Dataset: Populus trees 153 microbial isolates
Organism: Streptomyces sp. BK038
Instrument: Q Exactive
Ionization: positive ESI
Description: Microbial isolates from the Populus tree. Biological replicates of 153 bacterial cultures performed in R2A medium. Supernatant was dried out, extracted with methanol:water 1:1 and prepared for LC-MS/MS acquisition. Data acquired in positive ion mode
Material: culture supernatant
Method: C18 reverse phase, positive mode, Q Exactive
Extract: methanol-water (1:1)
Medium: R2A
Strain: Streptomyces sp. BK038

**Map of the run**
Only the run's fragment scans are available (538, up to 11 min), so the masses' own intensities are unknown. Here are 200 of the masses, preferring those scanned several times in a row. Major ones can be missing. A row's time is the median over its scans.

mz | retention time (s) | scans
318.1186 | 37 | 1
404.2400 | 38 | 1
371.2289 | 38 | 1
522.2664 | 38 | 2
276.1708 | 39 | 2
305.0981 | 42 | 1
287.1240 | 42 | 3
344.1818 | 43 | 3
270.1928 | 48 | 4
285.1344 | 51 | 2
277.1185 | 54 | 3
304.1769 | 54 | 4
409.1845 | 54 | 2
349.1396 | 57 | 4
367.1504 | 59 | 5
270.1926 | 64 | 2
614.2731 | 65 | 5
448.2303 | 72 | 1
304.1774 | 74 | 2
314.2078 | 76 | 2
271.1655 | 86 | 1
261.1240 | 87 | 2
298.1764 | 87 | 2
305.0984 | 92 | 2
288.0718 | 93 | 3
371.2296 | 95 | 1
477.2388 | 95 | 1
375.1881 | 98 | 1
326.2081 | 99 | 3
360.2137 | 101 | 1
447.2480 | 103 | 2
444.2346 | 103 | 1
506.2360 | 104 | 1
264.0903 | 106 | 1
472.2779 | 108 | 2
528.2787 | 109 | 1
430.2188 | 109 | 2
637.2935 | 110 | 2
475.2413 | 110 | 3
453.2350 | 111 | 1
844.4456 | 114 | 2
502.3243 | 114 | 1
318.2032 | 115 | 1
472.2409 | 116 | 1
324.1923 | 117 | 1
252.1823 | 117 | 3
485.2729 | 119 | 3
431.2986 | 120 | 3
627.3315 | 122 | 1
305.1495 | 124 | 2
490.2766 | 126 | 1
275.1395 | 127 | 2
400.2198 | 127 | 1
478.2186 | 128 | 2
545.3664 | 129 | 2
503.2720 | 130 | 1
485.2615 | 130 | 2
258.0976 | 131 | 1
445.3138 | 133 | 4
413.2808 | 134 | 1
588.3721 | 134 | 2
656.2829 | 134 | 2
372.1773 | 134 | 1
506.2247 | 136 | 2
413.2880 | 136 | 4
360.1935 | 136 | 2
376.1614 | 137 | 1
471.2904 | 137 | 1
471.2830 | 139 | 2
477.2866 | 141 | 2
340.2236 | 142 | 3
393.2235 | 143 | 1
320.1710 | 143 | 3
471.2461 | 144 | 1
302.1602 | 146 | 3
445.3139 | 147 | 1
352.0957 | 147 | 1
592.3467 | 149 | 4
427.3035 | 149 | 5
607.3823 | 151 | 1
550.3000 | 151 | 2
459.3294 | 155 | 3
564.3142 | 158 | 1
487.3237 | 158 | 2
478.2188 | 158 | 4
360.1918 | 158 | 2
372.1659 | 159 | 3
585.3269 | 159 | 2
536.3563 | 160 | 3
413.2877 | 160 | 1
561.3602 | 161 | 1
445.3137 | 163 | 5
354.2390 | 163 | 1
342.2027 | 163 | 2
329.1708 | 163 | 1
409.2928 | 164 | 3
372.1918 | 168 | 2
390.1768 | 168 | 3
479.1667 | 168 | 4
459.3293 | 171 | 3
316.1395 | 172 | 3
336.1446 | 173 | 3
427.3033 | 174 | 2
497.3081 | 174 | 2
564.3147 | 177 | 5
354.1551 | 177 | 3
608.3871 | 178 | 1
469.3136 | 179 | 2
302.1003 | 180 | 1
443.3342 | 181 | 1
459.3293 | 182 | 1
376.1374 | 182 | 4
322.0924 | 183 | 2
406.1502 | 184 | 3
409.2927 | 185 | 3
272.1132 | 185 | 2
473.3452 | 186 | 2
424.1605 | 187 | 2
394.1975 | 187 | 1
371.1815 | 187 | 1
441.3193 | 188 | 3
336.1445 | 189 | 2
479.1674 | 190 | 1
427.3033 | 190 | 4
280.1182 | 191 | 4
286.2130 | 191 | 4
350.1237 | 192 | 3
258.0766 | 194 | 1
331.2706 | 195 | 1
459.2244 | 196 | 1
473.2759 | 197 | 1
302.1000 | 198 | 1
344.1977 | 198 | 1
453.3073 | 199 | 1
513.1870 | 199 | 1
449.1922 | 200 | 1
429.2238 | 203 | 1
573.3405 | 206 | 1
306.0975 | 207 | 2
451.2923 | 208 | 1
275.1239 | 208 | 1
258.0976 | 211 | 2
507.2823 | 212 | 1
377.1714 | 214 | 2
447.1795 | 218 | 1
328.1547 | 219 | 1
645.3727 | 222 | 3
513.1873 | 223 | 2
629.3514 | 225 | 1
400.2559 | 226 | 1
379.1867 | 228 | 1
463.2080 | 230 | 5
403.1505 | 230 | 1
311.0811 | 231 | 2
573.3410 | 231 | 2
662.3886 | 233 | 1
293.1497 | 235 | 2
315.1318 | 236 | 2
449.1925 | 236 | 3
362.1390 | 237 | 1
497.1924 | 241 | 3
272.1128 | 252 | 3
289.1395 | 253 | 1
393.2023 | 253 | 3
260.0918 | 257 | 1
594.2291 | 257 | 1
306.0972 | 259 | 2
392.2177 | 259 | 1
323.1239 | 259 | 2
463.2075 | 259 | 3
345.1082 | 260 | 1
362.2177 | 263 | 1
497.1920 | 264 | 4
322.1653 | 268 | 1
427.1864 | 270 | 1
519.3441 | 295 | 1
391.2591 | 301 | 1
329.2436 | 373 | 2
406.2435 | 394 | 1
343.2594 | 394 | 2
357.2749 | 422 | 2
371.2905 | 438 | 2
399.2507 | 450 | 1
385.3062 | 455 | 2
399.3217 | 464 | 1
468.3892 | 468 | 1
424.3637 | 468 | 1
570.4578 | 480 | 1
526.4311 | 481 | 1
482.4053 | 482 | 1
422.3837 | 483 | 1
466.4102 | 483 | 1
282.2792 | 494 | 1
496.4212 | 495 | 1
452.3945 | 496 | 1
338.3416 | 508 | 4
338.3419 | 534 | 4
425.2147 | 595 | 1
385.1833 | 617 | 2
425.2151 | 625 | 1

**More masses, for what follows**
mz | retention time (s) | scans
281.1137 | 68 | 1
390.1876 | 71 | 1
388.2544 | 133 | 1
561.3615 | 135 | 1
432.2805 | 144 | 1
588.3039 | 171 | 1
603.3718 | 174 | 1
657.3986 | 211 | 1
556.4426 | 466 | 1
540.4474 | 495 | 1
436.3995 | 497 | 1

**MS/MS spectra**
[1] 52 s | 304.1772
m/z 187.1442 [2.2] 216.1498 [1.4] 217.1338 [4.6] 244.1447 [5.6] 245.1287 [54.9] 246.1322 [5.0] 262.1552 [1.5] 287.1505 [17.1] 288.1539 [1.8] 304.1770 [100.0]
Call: Tentatively N=C(N)NCCCC1NC(=O)C(Cc2ccccc2)NC1=O or a related isomer (C15H21N5O2, [M+H]+).
Assigned peaks: 304.1770 C15H22N5O2+ precursor; 287.1505 C15H19N4O2+ loss of NH3; 245.1287 C14H17N2O2+ loss of CH5N3; 244.1447 C14H18N3O+ loss of CH4N2O; 217.1338 C13H17N2O+ loss of C2H5N3O

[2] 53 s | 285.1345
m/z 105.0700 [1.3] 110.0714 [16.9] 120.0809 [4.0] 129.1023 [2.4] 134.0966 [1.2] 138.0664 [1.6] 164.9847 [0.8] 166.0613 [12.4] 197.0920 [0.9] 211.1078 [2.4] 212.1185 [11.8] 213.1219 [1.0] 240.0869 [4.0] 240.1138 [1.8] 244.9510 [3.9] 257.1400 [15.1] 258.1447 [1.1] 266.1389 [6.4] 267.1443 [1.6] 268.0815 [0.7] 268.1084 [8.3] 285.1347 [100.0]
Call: Tentatively CYCLO(-HIS-PHE), O=C1NC(Cc2cnc[nH]2)C(=O)NC1Cc1ccccc1 or a related isomer (C15H16N4O2, [M+H]+). Class: Carboxylic acids and derivatives.
Assigned peaks: 285.1347 C15H17N4O2+ precursor; 268.1084 C15H14N3O2+ loss of NH3; 257.1400 C14H17N4O+ loss of CO; 240.1138 C14H14N3O+ loss of CH3NO; 212.1185 C13H14N3+ loss of C2H3NO2; 166.0613 C7H8N3O2+; 138.0664 C6H8N3O+; 134.0966 C9H12N+; 120.0809 C8H10N+; 110.0714 C5H8N3+; 105.0700 C8H9+

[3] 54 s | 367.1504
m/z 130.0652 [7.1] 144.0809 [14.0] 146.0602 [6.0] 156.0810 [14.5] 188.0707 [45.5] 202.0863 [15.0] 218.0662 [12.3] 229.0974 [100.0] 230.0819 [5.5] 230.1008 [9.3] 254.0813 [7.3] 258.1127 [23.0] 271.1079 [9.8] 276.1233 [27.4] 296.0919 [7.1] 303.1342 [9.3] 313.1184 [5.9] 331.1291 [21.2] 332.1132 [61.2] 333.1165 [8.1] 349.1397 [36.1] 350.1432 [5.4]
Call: Likely 1-beta-D-Glucopyranosyl-L-tryptophan, NC(Cc1cn(C2OC(CO)C(O)C(O)C2O)c2ccccc12)C(=O)O or a close isomer (C17H22N2O7, [M+H]+).
Assigned peaks: 349.1397 C17H21N2O6+ loss of H2O; 332.1132 C17H18NO6+ loss of H2O + NH3; 331.1291 C17H19N2O5+ loss of 2 H2O; 313.1184 C17H17N2O4+ loss of 3 H2O; 303.1342 C16H19N2O4+ loss of CH2O2 + H2O; 296.0919 C17H14NO4+; 276.1233 C15H18NO4+ loss of C2H5NO3; 271.1079 C15H15N2O3+; 258.1127 C15H16NO3+; 254.0813 C15H12NO3+; 230.0819 C13H12NO3+; 229.0974 C13H13N2O2+; 218.0662 C8H12NO6+; 202.0863 C12H12NO2+; 188.0707 C11H10NO2+; 156.0810 C11H10N+; 146.0602 C9H8NO+; 144.0809 C10H10N+; 130.0652 C9H8N+

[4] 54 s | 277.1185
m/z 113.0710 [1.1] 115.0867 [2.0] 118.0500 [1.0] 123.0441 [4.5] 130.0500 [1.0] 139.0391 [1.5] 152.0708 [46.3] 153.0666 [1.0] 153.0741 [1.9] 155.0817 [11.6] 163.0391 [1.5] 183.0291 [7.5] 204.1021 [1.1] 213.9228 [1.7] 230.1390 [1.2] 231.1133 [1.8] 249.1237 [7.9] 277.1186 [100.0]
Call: Likely JS-3, O=C1NC(Cc2ccc(O)c(O)c2)C(=O)N2CCCC12 or a close isomer (C14H16N2O4, [M+H]+). Class: Carboxylic acids and derivatives.
Assigned peaks: 277.1186 C14H17N2O4+ precursor; 249.1237 C13H17N2O3+ loss of CO; 155.0817 C7H11N2O2+; 152.0708 C8H10NO2+; 123.0441 C7H7O2+; 115.0867 C5H11N2O+

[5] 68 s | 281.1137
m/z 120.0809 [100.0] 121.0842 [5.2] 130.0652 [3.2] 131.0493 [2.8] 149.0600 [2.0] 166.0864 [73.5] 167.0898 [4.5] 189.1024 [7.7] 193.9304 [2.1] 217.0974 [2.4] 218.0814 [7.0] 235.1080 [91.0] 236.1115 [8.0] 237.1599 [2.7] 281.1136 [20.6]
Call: Tentative: Asp-Phe (C13H16N2O5, [M+H]+), NC(CC(=O)O)C(O)=NC(Cc1ccccc1)C(=O)O, or a close isomer.
Assigned peaks: 281.1136 C13H17N2O5+ precursor; 235.1080 C12H15N2O3+ loss of CH2O2; 217.0974 C12H13N2O2+ loss of CH2O2 + H2O; 166.0864 C9H12NO2+; 149.0600 C9H9O2+; 131.0493 C9H7O+; 130.0652 C9H8N+; 120.0809 C8H10N+

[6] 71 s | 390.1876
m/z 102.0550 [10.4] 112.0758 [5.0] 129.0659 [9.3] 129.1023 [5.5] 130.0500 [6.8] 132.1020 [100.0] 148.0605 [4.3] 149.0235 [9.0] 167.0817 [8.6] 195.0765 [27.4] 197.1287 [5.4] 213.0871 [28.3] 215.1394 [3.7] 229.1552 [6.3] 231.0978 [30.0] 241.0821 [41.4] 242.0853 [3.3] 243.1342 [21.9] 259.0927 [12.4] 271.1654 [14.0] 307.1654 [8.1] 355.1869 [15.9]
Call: Tentatively Glu-Ile-Glu, CCC(C)C(NC(=O)C(N)CCC(=O)O)C(=O)NC(CCC(=O)O)C(=O)O or a related isomer (C16H27N3O8, [M+H]+).
Assigned peaks: 271.1654 C13H23N2O4+; 259.0927 C10H15N2O6+; 243.1342 C11H19N2O4+; 241.0821 C10H13N2O5+; 231.0978 C9H15N2O5+; 229.1552 C11H21N2O3+; 213.0871 C9H13N2O4+; 197.1287 C10H17N2O2+; 195.0765 C9H11N2O3+; 167.0817 C8H11N2O2+; 149.0235 C8H5O3+; 148.0605 C5H10NO4+; 132.1020 C6H14NO2+; 130.0500 C5H8NO3+; 129.1023 C6H13N2O+; 129.0659 C5H9N2O2+; 112.0758 C6H10NO+; 102.0550 C4H8NO2+

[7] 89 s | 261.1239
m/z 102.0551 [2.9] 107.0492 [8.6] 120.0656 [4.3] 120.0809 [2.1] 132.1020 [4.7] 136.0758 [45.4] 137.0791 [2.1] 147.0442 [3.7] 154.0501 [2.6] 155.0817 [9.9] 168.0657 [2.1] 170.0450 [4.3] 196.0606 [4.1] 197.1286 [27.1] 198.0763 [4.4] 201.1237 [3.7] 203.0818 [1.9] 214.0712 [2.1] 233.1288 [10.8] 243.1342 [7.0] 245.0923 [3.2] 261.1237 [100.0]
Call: cyclo(tyrosyl-prolyl), O=C1NC(Cc2ccc(O)cc2)C(=O)N2CCCC12 or a close isomer (C14H16N2O3, [M+H]+). Class: Carboxylic acids and derivatives.
Assigned peaks: 261.1237 C14H17N2O3+ precursor; 245.0923 C13H13N2O3+ loss of CH4; 233.1288 C13H17N2O2+ loss of CO; 203.0818 C11H11N2O2+ loss of C3H6O; 168.0657 C8H10NO3+ loss of C6H7N; 155.0817 C7H11N2O2+; 154.0501 C7H8NO3+; 147.0442 C9H7O2+; 136.0758 C8H10NO+; 120.0809 C8H10N+; 120.0656 C4H10NO3+; 107.0492 C7H7O+; 102.0551 C4H8NO2+
Structure candidates for C14H16N2O3 [M+H]+, most likely first: cyclo(tyrosyl-prolyl), O=C1NC(Cc2ccc(O)cc2)C(=O)N2CCCC12 0.18; not listed 0.82

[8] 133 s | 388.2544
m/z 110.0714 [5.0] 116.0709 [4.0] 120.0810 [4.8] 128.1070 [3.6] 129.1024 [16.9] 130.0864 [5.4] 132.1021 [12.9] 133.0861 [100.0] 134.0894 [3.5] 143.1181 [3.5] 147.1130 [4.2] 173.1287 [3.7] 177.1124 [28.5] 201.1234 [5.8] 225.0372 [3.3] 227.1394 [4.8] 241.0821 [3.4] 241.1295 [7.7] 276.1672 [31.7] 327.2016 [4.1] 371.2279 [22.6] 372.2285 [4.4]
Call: Likely Octaethylene glycol, OCCOCCOCCOCCOCCOCCOCCOCCO (C16H34O9, [M+NH4]+). This scan alone may not settle the call.
Assigned peaks: 371.2279 C16H35O9+ loss of NH3; 327.2016 C14H31O8+ loss of C2H7NO; 241.1295 C9H21O7+; 177.1124 C8H17O4+; 133.0861 C6H13O3+
Structure candidates for C16H34O9 [M+NH4]+, most likely first: Octaethylene glycol, OCCOCCOCCOCCOCCOCCOCCOCCO 0.78; not listed 0.22

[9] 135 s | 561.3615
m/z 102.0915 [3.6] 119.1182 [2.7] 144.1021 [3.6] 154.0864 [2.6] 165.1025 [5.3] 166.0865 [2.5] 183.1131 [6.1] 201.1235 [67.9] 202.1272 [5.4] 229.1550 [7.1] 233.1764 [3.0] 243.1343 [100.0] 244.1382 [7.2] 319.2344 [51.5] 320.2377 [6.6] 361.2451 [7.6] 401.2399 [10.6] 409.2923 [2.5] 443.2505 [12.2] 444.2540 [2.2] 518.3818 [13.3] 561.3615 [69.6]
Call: Level 2: deferoxamine | C25H48N6O8 | [M+H]+ | CC(=O)N(O)CCCCCNC(=O)CCC(=O)N(O)CCCCCNC(=O)CCC(=O)N(O)CCCCCN A positional isomer or stereoisomer could give the same spectrum. Class: Organic acids and derivatives > Carboxylic acids and derivatives.
Assigned peaks: 561.3615 C25H49N6O8+ precursor; 443.2505 C20H35N4O7+; 401.2399 C18H33N4O6+; 361.2451 C16H33N4O5+; 319.2344 C14H31N4O4+; 243.1343 C11H19N2O4+; 201.1235 C9H17N2O3+; 183.1131 C9H15N2O2+; 166.0865 C9H12NO2+; 165.1025 C9H13N2O+; 154.0864 C8H12NO2+; 144.1021 C7H14NO2+; 119.1182 C5H15N2O+; 102.0915 C5H12NO+

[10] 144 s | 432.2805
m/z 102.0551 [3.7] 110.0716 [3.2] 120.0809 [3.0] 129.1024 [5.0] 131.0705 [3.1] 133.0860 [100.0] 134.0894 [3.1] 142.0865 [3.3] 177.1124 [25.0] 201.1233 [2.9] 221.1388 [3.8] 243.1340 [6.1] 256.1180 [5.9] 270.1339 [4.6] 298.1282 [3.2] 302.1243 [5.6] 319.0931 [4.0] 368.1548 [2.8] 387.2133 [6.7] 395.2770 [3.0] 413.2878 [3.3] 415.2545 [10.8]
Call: Likely Nonaethylene glycol, OCCOCCOCCOCCOCCOCCOCCOCCOCCO or a close isomer (C18H38O10, [M+NH4]+). Class: Organooxygen compounds.
Assigned peaks: 415.2545 C18H39O10+ loss of NH3; 177.1124 C8H17O4+; 133.0860 C6H13O3+
Structure candidates for C18H38O10 [M+NH4]+, most likely first: Nonaethylene glycol, OCCOCCOCCOCCOCCOCCOCCOCCOCCO 0.36; not listed 0.64

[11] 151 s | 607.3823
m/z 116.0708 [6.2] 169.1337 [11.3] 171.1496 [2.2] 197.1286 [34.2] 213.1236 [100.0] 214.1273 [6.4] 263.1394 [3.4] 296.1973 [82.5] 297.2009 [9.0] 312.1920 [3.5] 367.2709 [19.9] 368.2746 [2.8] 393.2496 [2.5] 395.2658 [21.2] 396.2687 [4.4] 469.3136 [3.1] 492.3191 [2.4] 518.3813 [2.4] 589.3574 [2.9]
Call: Tentatively CC(C)C(NC(=O)C1CCCN1)C(=O)NC(C(=O)NC(C(=O)N1CCCC1C(=O)N1CCCC1C(=O)O)C(C)C)C(C)C or a related isomer (C30H50N6O7, [M+H]+). Class: Polypeptides.
Assigned peaks: 395.2658 C20H35N4O4+; 296.1973 C15H26N3O3+; 213.1236 C10H17N2O3+; 197.1286 C10H17N2O2+; 169.1337 C9H17N2O+; 116.0708 C5H10NO2+

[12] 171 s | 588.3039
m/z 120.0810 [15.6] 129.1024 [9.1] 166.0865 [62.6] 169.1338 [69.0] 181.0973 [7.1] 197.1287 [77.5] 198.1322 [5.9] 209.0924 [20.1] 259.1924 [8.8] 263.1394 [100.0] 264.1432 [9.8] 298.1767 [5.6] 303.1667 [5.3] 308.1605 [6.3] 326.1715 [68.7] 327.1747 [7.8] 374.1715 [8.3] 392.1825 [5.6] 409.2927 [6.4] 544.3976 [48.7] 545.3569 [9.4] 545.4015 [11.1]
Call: Likely CC(C)C(NC(=O)C1CCCN1)C(=O)NC(CCC(=O)O)C(=O)N1CCCC1C(=O)NC(Cc1ccccc1)C(=O)O or a close isomer (C29H41N5O8, [M+H]+). Class: Polypeptides.
Assigned peaks: 392.1825 C19H26N3O6+; 374.1715 C19H24N3O5+; 326.1715 C15H24N3O5+; 308.1605 C15H22N3O4+; 303.1667 C12H23N4O5+; 298.1767 C14H24N3O4+; 263.1394 C14H19N2O3+; 259.1924 C15H23N4+; 209.0924 C10H13N2O3+; 197.1287 C10H17N2O2+; 181.0973 C9H13N2O2+; 169.1338 C9H17N2O+; 166.0865 C9H12NO2+; 129.1024 C6H13N2O+; 120.0810 C8H10N+

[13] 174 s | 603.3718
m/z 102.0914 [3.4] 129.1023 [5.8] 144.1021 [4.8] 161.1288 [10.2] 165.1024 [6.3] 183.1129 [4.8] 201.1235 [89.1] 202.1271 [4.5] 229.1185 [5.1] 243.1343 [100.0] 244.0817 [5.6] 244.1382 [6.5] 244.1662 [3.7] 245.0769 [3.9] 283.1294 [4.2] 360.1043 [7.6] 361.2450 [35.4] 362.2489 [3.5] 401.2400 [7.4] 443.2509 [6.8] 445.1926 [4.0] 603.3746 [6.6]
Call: Likely CC(=O)NCCCCCN(O)C(=O)CCC(=O)NCCCCCN(O)C(=O)CCC(=O)NCCCCCN(O)C(C)=O or a close isomer (C27H50N6O9, [M+H]+). Class: Fatty Acyls.
Assigned peaks: 603.3746 C27H51N6O9+ precursor; 445.1926 C18H29N4O9+; 443.2509 C20H35N4O7+; 401.2400 C18H33N4O6+; 361.2450 C16H33N4O5+; 360.1043 C13H18N3O9+; 244.0817 C10H14NO6+; 243.1343 C11H19N2O4+; 229.1185 C10H17N2O4+; 201.1235 C9H17N2O3+; 183.1129 C9H15N2O2+; 165.1024 C9H13N2O+; 161.1288 C7H17N2O2+; 144.1021 C7H14NO2+; 129.1023 C6H13N2O+
Structure candidates for C27H50N6O9 [M+H]+, most likely first: CC(=O)NCCCCCN(O)C(=O)CCC(=O)NCCCCCN(O)C(=O)CCC(=O)NCCCCCN(O)C(C)=O 0.18; not listed 0.82

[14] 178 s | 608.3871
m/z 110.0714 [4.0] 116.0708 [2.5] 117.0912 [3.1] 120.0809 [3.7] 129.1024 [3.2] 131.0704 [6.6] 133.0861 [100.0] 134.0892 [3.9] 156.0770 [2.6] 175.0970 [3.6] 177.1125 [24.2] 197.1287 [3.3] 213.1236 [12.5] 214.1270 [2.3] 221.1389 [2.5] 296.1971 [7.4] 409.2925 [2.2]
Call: Likely HO-PEG13-OH, OCCOCCOCCOCCOCCOCCOCCOCCOCCOCCOCCOCCOCCO (C26H54O14, [M+NH4]+). This scan alone may not settle the call.
Assigned peaks: 177.1125 C8H17O4+; 133.0861 C6H13O3+; 131.0704 C6H11O3+
Structure candidates for C26H54O14 [M+NH4]+, most likely first: HO-PEG13-OH, OCCOCCOCCOCCOCCOCCOCCOCCOCCOCCOCCOCCOCCO 0.72; not listed 0.28

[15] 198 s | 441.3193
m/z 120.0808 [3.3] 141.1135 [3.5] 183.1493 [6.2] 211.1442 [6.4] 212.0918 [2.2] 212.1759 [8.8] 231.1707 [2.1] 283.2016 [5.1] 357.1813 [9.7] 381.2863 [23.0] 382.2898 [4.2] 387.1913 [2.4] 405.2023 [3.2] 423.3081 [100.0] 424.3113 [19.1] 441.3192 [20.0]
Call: Putatively Leupeptin Pr-LL (C21H40N6O4, [M+H]+): CCC(=O)NC(CC(C)C)C(=O)NC(CC(C)C)C(=O)NC(C=O)CCCN=C(N)N A positional isomer or stereoisomer could give the same spectrum. Compound class: Carboxylic acids and derivatives.
Assigned peaks: 441.3192 C21H41N6O4+ precursor; 423.3081 C21H39N6O3+ loss of H2O; 381.2863 C20H37N4O3+ loss of CH4N2O; 283.2016 C15H27N2O3+; 212.1759 C11H22N3O+; 141.1135 C6H13N4+

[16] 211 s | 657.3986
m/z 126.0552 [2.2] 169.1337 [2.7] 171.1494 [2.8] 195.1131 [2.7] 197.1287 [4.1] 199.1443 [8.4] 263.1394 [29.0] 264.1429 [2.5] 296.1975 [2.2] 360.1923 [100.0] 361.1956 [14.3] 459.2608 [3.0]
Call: Likely CC(C)C(N)C(=O)NC(C(=O)NC(C(=O)N1CCCC1C(=O)N1CCCC1C(=O)NC(Cc1ccccc1)C(=O)O)C(C)C)C(C)C or a close isomer (C34H52N6O7, [M+H]+).
Assigned peaks: 360.1923 C19H26N3O4+; 263.1394 C14H19N2O3+; 199.1443 C10H19N2O2+; 197.1287 C10H17N2O2+

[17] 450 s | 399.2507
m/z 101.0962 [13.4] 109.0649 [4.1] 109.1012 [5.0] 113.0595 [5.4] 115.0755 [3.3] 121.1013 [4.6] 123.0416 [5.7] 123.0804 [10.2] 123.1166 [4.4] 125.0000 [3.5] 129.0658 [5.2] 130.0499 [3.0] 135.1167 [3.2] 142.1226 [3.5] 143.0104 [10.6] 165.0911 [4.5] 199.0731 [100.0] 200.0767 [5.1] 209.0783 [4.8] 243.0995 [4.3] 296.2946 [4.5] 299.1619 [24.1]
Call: Likely Tri(butoxyethyl)phosphate, CCCCOCCOP(=O)(OCCOCCCC)OCCOCCCC (C18H39O7P, [M+H]+). Class: Organic phosphoric acids and derivatives.
Assigned peaks: 299.1619 C12H28O6P+; 243.0995 C8H20O6P+; 199.0731 C6H16O5P+; 165.0911 C10H13O2+; 143.0104 C2H8O5P+; 123.1166 C9H15+; 123.0804 C8H11O+; 121.1013 C9H13+; 113.0595 C6H9O2+; 109.1012 C8H13+; 109.0649 C7H9O+; 101.0962 C6H13O+
Structure candidates for C18H39O7P [M+H]+, most likely first: Tri(butoxyethyl)phosphate, CCCCOCCOP(=O)(OCCOCCCC)OCCOCCCC 0.87; not listed 0.13

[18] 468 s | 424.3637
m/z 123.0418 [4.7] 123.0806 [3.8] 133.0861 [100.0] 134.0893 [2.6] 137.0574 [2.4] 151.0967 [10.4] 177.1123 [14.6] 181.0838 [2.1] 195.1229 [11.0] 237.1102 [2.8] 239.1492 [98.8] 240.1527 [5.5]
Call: Likely Laureth-5, CCCCCCCCCCCCOCCOCCOCCOCCOCCO or a close isomer (C22H46O6, [M+NH4]+). Class: Organooxygen compounds.
Assigned peaks: 239.1492 C10H23O6+; 195.1229 C8H19O5+; 151.0967 C6H15O4+
Structure candidates for C22H46O6 [M+NH4]+, most likely first: Laureth-5, CCCCCCCCCCCCOCCOCCOCCOCCOCCO 0.44; CCCCCCCCCCC(C)OCCOCCOCCOCCOCCO 0.17; CCCCCCCCCC(CC)OCCOCCOCCOCCOCCO 0.04; CCCCCCCC(CCCC)OCCOCCOCCOCCOCCO 0.03; not listed 0.32

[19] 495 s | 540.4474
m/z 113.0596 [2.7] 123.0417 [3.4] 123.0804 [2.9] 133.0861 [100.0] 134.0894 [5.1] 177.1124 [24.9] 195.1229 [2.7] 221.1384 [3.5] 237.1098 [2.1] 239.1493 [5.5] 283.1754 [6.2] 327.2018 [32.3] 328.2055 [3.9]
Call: Tentatively CCCCCCCCCCCCCCOCCOCCOCCOCCOCCOCCOCCO or a related isomer (C28H58O8, [M+NH4]+). Class: Organooxygen compounds.
Assigned peaks: 327.2018 C14H31O8+; 283.1754 C12H27O7+; 239.1493 C10H23O6+

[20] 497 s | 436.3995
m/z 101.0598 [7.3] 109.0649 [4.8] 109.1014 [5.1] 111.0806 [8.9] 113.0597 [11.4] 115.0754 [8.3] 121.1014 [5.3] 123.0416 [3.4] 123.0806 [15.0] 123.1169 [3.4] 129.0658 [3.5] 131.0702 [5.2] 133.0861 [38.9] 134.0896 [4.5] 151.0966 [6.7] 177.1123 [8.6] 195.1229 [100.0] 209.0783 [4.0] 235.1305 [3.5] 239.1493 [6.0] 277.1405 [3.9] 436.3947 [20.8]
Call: Tentatively 2-[2-[2-(2-hexadecoxyethoxy)ethoxy]ethoxy]ethanol, CCCCCCCCCCCCCCCCOCCOCCOCCOCCO or a related isomer (C24H50O5, [M+NH4]+). Class: Organooxygen compounds.
Assigned peaks: 195.1229 C8H19O5+; 151.0966 C6H15O4+; 131.0702 C6H11O3+; 123.0806 C8H11O+; 121.1014 C9H13+; 115.0754 C6H11O2+; 113.0597 C6H9O2+; 111.0806 C7H11O+; 109.1014 C8H13+; 109.0649 C7H9O+; 101.0598 C5H9O2+

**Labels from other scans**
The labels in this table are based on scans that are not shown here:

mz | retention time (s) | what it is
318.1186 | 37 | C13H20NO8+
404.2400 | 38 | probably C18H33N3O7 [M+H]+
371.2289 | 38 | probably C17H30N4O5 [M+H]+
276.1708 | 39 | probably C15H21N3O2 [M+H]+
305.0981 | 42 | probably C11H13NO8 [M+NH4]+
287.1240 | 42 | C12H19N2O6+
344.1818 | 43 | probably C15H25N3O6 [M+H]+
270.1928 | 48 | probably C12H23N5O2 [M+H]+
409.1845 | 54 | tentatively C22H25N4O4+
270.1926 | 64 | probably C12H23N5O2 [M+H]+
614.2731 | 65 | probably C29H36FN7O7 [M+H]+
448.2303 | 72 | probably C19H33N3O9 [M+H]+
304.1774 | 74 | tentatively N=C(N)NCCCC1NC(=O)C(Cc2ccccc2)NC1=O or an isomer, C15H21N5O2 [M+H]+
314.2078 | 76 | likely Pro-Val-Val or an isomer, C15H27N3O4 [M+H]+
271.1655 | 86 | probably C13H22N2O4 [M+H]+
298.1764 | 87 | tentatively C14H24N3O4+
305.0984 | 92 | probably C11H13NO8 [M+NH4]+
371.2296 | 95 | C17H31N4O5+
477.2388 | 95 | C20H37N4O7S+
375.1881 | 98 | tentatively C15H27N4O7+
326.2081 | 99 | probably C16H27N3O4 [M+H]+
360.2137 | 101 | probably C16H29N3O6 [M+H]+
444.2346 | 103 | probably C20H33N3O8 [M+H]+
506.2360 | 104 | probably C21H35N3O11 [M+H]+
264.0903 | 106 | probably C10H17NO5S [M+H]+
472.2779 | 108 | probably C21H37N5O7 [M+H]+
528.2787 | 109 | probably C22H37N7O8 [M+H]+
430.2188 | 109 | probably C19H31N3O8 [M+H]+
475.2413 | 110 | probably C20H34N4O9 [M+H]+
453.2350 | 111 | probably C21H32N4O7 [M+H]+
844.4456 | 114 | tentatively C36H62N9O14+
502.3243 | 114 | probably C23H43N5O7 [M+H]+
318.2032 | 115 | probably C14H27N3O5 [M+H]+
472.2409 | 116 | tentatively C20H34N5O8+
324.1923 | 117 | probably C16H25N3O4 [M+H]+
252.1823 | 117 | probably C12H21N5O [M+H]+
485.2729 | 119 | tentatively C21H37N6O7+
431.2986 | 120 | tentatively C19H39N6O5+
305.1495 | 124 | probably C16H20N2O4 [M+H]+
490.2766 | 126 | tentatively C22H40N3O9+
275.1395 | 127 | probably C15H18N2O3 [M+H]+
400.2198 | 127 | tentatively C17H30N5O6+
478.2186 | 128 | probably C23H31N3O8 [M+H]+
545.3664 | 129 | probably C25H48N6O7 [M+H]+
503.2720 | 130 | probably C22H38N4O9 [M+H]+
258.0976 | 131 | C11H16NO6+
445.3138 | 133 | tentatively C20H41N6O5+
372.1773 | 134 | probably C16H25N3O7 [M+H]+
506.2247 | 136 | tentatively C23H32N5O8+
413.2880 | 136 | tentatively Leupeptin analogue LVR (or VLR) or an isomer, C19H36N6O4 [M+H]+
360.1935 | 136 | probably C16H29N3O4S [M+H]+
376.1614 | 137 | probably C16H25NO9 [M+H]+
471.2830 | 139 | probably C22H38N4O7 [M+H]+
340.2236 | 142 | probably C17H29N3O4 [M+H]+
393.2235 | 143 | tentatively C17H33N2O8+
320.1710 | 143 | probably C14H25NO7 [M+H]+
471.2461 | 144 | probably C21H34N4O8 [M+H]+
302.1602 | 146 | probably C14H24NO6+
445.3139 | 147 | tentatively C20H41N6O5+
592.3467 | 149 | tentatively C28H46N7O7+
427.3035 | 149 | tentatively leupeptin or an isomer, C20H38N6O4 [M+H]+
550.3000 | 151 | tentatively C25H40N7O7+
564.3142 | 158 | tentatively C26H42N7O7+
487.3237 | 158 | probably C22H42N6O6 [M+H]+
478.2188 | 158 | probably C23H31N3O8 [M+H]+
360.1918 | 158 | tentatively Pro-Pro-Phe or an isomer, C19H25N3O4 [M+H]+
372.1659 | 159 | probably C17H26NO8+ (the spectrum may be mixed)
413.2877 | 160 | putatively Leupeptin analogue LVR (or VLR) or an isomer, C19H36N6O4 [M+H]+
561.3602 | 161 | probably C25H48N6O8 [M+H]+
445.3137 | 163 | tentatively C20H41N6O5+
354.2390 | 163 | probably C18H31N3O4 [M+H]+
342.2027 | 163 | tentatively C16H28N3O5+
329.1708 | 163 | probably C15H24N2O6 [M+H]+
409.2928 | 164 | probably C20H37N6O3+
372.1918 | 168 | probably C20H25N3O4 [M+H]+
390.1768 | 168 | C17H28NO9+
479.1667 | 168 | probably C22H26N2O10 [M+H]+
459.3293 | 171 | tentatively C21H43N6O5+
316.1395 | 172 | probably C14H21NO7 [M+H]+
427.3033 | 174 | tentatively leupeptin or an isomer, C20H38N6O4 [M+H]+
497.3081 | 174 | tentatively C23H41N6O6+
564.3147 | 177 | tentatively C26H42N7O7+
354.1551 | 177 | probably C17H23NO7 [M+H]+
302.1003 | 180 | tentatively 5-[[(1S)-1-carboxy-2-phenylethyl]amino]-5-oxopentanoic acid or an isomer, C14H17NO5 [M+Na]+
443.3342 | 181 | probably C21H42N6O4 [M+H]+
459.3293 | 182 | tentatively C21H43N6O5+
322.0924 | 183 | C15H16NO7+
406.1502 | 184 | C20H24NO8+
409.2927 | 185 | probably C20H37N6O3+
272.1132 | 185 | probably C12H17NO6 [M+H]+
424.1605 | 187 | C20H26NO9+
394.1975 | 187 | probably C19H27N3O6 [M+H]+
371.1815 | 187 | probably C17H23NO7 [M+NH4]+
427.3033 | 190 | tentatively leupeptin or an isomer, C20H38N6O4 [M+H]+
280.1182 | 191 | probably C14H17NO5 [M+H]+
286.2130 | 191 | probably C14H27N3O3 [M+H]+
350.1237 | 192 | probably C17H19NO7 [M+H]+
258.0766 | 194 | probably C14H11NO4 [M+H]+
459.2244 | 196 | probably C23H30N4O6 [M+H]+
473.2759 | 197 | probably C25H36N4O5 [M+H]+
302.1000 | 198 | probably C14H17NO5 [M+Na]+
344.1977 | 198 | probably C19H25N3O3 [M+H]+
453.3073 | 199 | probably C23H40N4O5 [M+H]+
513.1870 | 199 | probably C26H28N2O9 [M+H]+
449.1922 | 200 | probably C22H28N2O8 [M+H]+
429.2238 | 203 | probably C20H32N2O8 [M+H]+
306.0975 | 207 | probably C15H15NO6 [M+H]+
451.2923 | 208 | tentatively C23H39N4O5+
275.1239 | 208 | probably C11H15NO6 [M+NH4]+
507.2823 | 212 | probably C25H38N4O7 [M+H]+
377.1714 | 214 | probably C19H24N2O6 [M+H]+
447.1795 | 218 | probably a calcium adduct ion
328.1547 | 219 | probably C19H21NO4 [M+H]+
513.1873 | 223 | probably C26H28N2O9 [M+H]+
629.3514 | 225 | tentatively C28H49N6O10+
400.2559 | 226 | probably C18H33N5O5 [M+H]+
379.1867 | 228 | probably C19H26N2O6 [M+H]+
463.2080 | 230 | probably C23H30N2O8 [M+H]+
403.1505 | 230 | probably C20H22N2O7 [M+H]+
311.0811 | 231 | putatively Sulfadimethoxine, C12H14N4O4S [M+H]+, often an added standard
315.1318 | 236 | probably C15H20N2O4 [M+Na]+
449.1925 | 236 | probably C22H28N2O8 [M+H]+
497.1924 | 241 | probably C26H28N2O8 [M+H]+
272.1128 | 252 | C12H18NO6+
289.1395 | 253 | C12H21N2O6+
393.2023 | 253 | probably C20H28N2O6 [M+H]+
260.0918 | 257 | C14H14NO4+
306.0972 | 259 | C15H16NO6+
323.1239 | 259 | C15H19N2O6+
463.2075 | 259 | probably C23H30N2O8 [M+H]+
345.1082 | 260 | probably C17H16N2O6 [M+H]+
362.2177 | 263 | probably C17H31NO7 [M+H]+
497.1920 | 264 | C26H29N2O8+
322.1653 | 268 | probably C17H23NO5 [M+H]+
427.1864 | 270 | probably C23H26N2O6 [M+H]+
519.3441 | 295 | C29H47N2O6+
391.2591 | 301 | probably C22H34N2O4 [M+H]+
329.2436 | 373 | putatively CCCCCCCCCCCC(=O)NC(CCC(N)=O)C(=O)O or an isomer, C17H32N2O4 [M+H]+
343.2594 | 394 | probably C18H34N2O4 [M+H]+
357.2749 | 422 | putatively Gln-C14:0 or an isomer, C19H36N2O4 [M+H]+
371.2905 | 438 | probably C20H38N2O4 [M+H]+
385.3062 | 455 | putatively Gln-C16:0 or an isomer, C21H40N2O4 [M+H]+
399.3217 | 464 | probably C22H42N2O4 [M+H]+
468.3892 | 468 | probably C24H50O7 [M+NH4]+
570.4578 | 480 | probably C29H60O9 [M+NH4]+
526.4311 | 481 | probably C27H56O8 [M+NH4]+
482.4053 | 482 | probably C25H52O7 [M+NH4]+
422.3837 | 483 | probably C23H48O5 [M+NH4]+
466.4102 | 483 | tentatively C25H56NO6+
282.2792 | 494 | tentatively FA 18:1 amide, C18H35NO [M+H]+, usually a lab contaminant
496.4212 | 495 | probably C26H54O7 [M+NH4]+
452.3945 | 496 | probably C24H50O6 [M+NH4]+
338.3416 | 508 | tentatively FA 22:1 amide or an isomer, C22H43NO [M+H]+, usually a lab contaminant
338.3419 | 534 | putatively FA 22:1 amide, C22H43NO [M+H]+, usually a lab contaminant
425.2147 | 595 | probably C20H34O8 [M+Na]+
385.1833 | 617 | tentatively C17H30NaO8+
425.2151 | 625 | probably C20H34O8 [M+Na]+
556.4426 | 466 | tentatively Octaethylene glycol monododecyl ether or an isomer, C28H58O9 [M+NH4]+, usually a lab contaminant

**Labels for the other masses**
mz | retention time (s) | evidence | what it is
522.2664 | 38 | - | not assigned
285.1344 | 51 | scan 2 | tentatively CYCLO(-HIS-PHE) or an isomer, C15H16N4O2 [M+H]+
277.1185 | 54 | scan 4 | likely JS-3 or an isomer, C14H16N2O4 [M+H]+
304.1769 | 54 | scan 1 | tentatively N=C(N)NCCCC1NC(=O)C(Cc2ccccc2)NC1=O or an isomer, C15H21N5O2 [M+H]+
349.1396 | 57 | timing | probably [M+H-H2O]+ of the molecule that gives 367.1504 (likely 1-beta-D-Glucopyranosyl-L-tryptophan or an isomer)
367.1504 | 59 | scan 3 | likely 1-beta-D-Glucopyranosyl-L-tryptophan or an isomer, C17H22N2O7 [M+H]+
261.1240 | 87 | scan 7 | cyclo(tyrosyl-prolyl) or an isomer, C14H16N2O3 [M+H]+
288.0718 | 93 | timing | probably [M+H]+ of the molecule that gives 305.0984 (C11H13NO8)
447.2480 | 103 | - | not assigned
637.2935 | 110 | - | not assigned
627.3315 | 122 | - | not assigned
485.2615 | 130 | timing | probably [M+H-H2O]+ of the molecule that gives 503.2720 (C22H38N4O9)
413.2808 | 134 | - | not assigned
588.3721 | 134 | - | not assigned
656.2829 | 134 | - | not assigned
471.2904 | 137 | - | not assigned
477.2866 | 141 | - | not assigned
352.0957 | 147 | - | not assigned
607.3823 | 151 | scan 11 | tentatively CC(C)C(NC(=O)C1CCCN1)C(=O)NC(C(=O)NC(C(=O)N1CCCC1C(=O)N1CCCC1C(=O)O)C(C)C)C(C)C or an isomer, C30H50N6O7 [M+H]+
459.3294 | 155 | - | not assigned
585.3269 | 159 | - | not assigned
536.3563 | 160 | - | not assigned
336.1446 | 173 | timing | probably [M+H-H2O]+ of the molecule that gives 354.1551 (C17H23NO7)
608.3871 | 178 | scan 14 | likely HO-PEG13-OH, C26H54O14 [M+NH4]+, usually a lab contaminant
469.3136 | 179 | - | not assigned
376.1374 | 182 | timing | probably [M+Na]+ of the molecule that gives 354.1551 (C17H23NO7)
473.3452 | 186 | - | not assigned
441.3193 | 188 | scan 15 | putatively Leupeptin Pr-LL or an isomer, C21H40N6O4 [M+H]+, usually a lab contaminant
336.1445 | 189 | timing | probably [M+H-H2O]+ of the molecule that gives 371.1815 (C17H23NO7)
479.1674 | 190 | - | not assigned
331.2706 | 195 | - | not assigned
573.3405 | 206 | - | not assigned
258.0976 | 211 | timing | probably [M+H]+ of the molecule that gives 275.1239 (C11H15NO6)
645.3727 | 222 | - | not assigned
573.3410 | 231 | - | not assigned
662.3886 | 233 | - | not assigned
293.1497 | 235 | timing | probably [M+H]+ of the molecule that gives 315.1318 (C15H20N2O4)
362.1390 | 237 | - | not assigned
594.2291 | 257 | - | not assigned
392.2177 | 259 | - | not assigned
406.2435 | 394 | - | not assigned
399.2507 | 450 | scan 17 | likely Tri(butoxyethyl)phosphate, C18H39O7P [M+H]+, usually a lab contaminant
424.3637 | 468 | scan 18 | likely Laureth-5 or an isomer, C22H46O6 [M+NH4]+, usually a lab contaminant
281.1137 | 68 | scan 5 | tentatively Asp-Phe or an isomer, C13H16N2O5 [M+H]+
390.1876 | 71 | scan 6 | tentatively Glu-Ile-Glu or an isomer, C16H27N3O8 [M+H]+
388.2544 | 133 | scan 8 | likely Octaethylene glycol, C16H34O9 [M+NH4]+, usually a lab contaminant
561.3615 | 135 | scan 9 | putatively deferoxamine, C25H48N6O8 [M+H]+
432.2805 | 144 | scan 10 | likely Nonaethylene glycol or an isomer, C18H38O10 [M+NH4]+, usually a lab contaminant
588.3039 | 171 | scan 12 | likely CC(C)C(NC(=O)C1CCCN1)C(=O)NC(CCC(=O)O)C(=O)N1CCCC1C(=O)NC(Cc1ccccc1)C(=O)O or an isomer, C29H41N5O8 [M+H]+
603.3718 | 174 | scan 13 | likely CC(=O)NCCCCCN(O)C(=O)CCC(=O)NCCCCCN(O)C(=O)CCC(=O)NCCCCCN(O)C(C)=O or an isomer, C27H50N6O9 [M+H]+
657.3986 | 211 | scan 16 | likely CC(C)C(N)C(=O)NC(C(=O)NC(C(=O)N1CCCC1C(=O)N1CCCC1C(=O)NC(Cc1ccccc1)C(=O)O)C(C)C)C(C)C or an isomer, C34H52N6O7 [M+H]+
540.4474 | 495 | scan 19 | tentatively CCCCCCCCCCCCCCOCCOCCOCCOCCOCCOCCOCCO or an isomer, C28H58O8 [M+NH4]+, usually a lab contaminant
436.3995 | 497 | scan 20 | tentatively 2-[2-[2-(2-hexadecoxyethoxy)ethoxy]ethoxy]ethanol or an isomer, C24H50O5 [M+NH4]+, usually a lab contaminant

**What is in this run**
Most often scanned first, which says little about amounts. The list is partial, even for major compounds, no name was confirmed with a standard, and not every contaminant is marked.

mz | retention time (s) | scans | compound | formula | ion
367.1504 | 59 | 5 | likely 1-beta-D-Glucopyranosyl-L-tryptophan or an isomer | C17H22N2O7 | [M+H]+
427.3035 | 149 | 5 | tentatively leupeptin or an isomer | C20H38N6O4 | [M+H]+
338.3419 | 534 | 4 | putatively FA 22:1 amide, usually a lab contaminant | C22H43NO | [M+H]+
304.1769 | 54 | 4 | tentatively N=C(N)NCCCC1NC(=O)C(Cc2ccccc2)NC1=O or an isomer | C15H21N5O2 | [M+H]+
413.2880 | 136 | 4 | tentatively Leupeptin analogue LVR (or VLR) or an isomer | C19H36N6O4 | [M+H]+
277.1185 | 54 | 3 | likely JS-3 or an isomer | C14H16N2O4 | [M+H]+
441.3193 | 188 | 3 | putatively Leupeptin Pr-LL or an isomer, usually a lab contaminant | C21H40N6O4 | [M+H]+
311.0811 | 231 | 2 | putatively Sulfadimethoxine, often an added standard | C12H14N4O4S | [M+H]+
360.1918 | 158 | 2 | tentatively Pro-Pro-Phe or an isomer | C19H25N3O4 | [M+H]+
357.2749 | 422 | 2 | putatively Gln-C14:0 or an isomer | C19H36N2O4 | [M+H]+
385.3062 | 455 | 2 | putatively Gln-C16:0 or an isomer | C21H40N2O4 | [M+H]+
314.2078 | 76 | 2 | likely Pro-Val-Val or an isomer | C15H27N3O4 | [M+H]+
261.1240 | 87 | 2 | cyclo(tyrosyl-prolyl) or an isomer | C14H16N2O3 | [M+H]+
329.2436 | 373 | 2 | putatively CCCCCCCCCCCC(=O)NC(CCC(N)=O)C(=O)O or an isomer | C17H32N2O4 | [M+H]+
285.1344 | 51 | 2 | tentatively CYCLO(-HIS-PHE) or an isomer | C15H16N4O2 | [M+H]+
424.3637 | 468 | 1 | likely Laureth-5 or an isomer, usually a lab contaminant | C22H46O6 | [M+NH4]+
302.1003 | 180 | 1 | tentatively 5-[[(1S)-1-carboxy-2-phenylethyl]amino]-5-oxopentanoic acid or an isomer | C14H17NO5 | [M+Na]+
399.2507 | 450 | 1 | likely Tri(butoxyethyl)phosphate, usually a lab contaminant | C18H39O7P | [M+H]+
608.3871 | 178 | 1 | likely HO-PEG13-OH, usually a lab contaminant | C26H54O14 | [M+NH4]+
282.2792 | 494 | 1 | tentatively FA 18:1 amide, usually a lab contaminant | C18H35NO | [M+H]+
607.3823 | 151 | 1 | tentatively CC(C)C(NC(=O)C1CCCN1)C(=O)NC(C(=O)NC(C(=O)N1CCCC1C(=O)N1CCCC1C(=O)O)C(C)C)C(C)C or an isomer | C30H50N6O7 | [M+H]+
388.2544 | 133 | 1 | likely Octaethylene glycol, usually a lab contaminant | C16H34O9 | [M+NH4]+
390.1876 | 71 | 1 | tentatively Glu-Ile-Glu or an isomer | C16H27N3O8 | [M+H]+
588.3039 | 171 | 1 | likely CC(C)C(NC(=O)C1CCCN1)C(=O)NC(CCC(=O)O)C(=O)N1CCCC1C(=O)NC(Cc1ccccc1)C(=O)O or an isomer | C29H41N5O8 | [M+H]+
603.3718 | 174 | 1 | likely CC(=O)NCCCCCN(O)C(=O)CCC(=O)NCCCCCN(O)C(=O)CCC(=O)NCCCCCN(O)C(C)=O or an isomer | C27H50N6O9 | [M+H]+
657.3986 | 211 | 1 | likely CC(C)C(N)C(=O)NC(C(=O)NC(C(=O)N1CCCC1C(=O)N1CCCC1C(=O)NC(Cc1ccccc1)C(=O)O)C(C)C)C(C)C or an isomer | C34H52N6O7 | [M+H]+
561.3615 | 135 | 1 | putatively deferoxamine | C25H48N6O8 | [M+H]+
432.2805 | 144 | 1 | likely Nonaethylene glycol or an isomer, usually a lab contaminant | C18H38O10 | [M+NH4]+
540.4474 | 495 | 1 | tentatively CCCCCCCCCCCCCCOCCOCCOCCOCCOCCOCCOCCO or an isomer, usually a lab contaminant | C28H58O8 | [M+NH4]+
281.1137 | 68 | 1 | tentatively Asp-Phe or an isomer | C13H16N2O5 | [M+H]+
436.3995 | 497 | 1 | tentatively 2-[2-[2-(2-hexadecoxyethoxy)ethoxy]ethoxy]ethanol or an isomer, usually a lab contaminant | C24H50O5 | [M+NH4]+
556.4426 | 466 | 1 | tentatively Octaethylene glycol monododecyl ether or an isomer, usually a lab contaminant | C28H58O9 | [M+NH4]+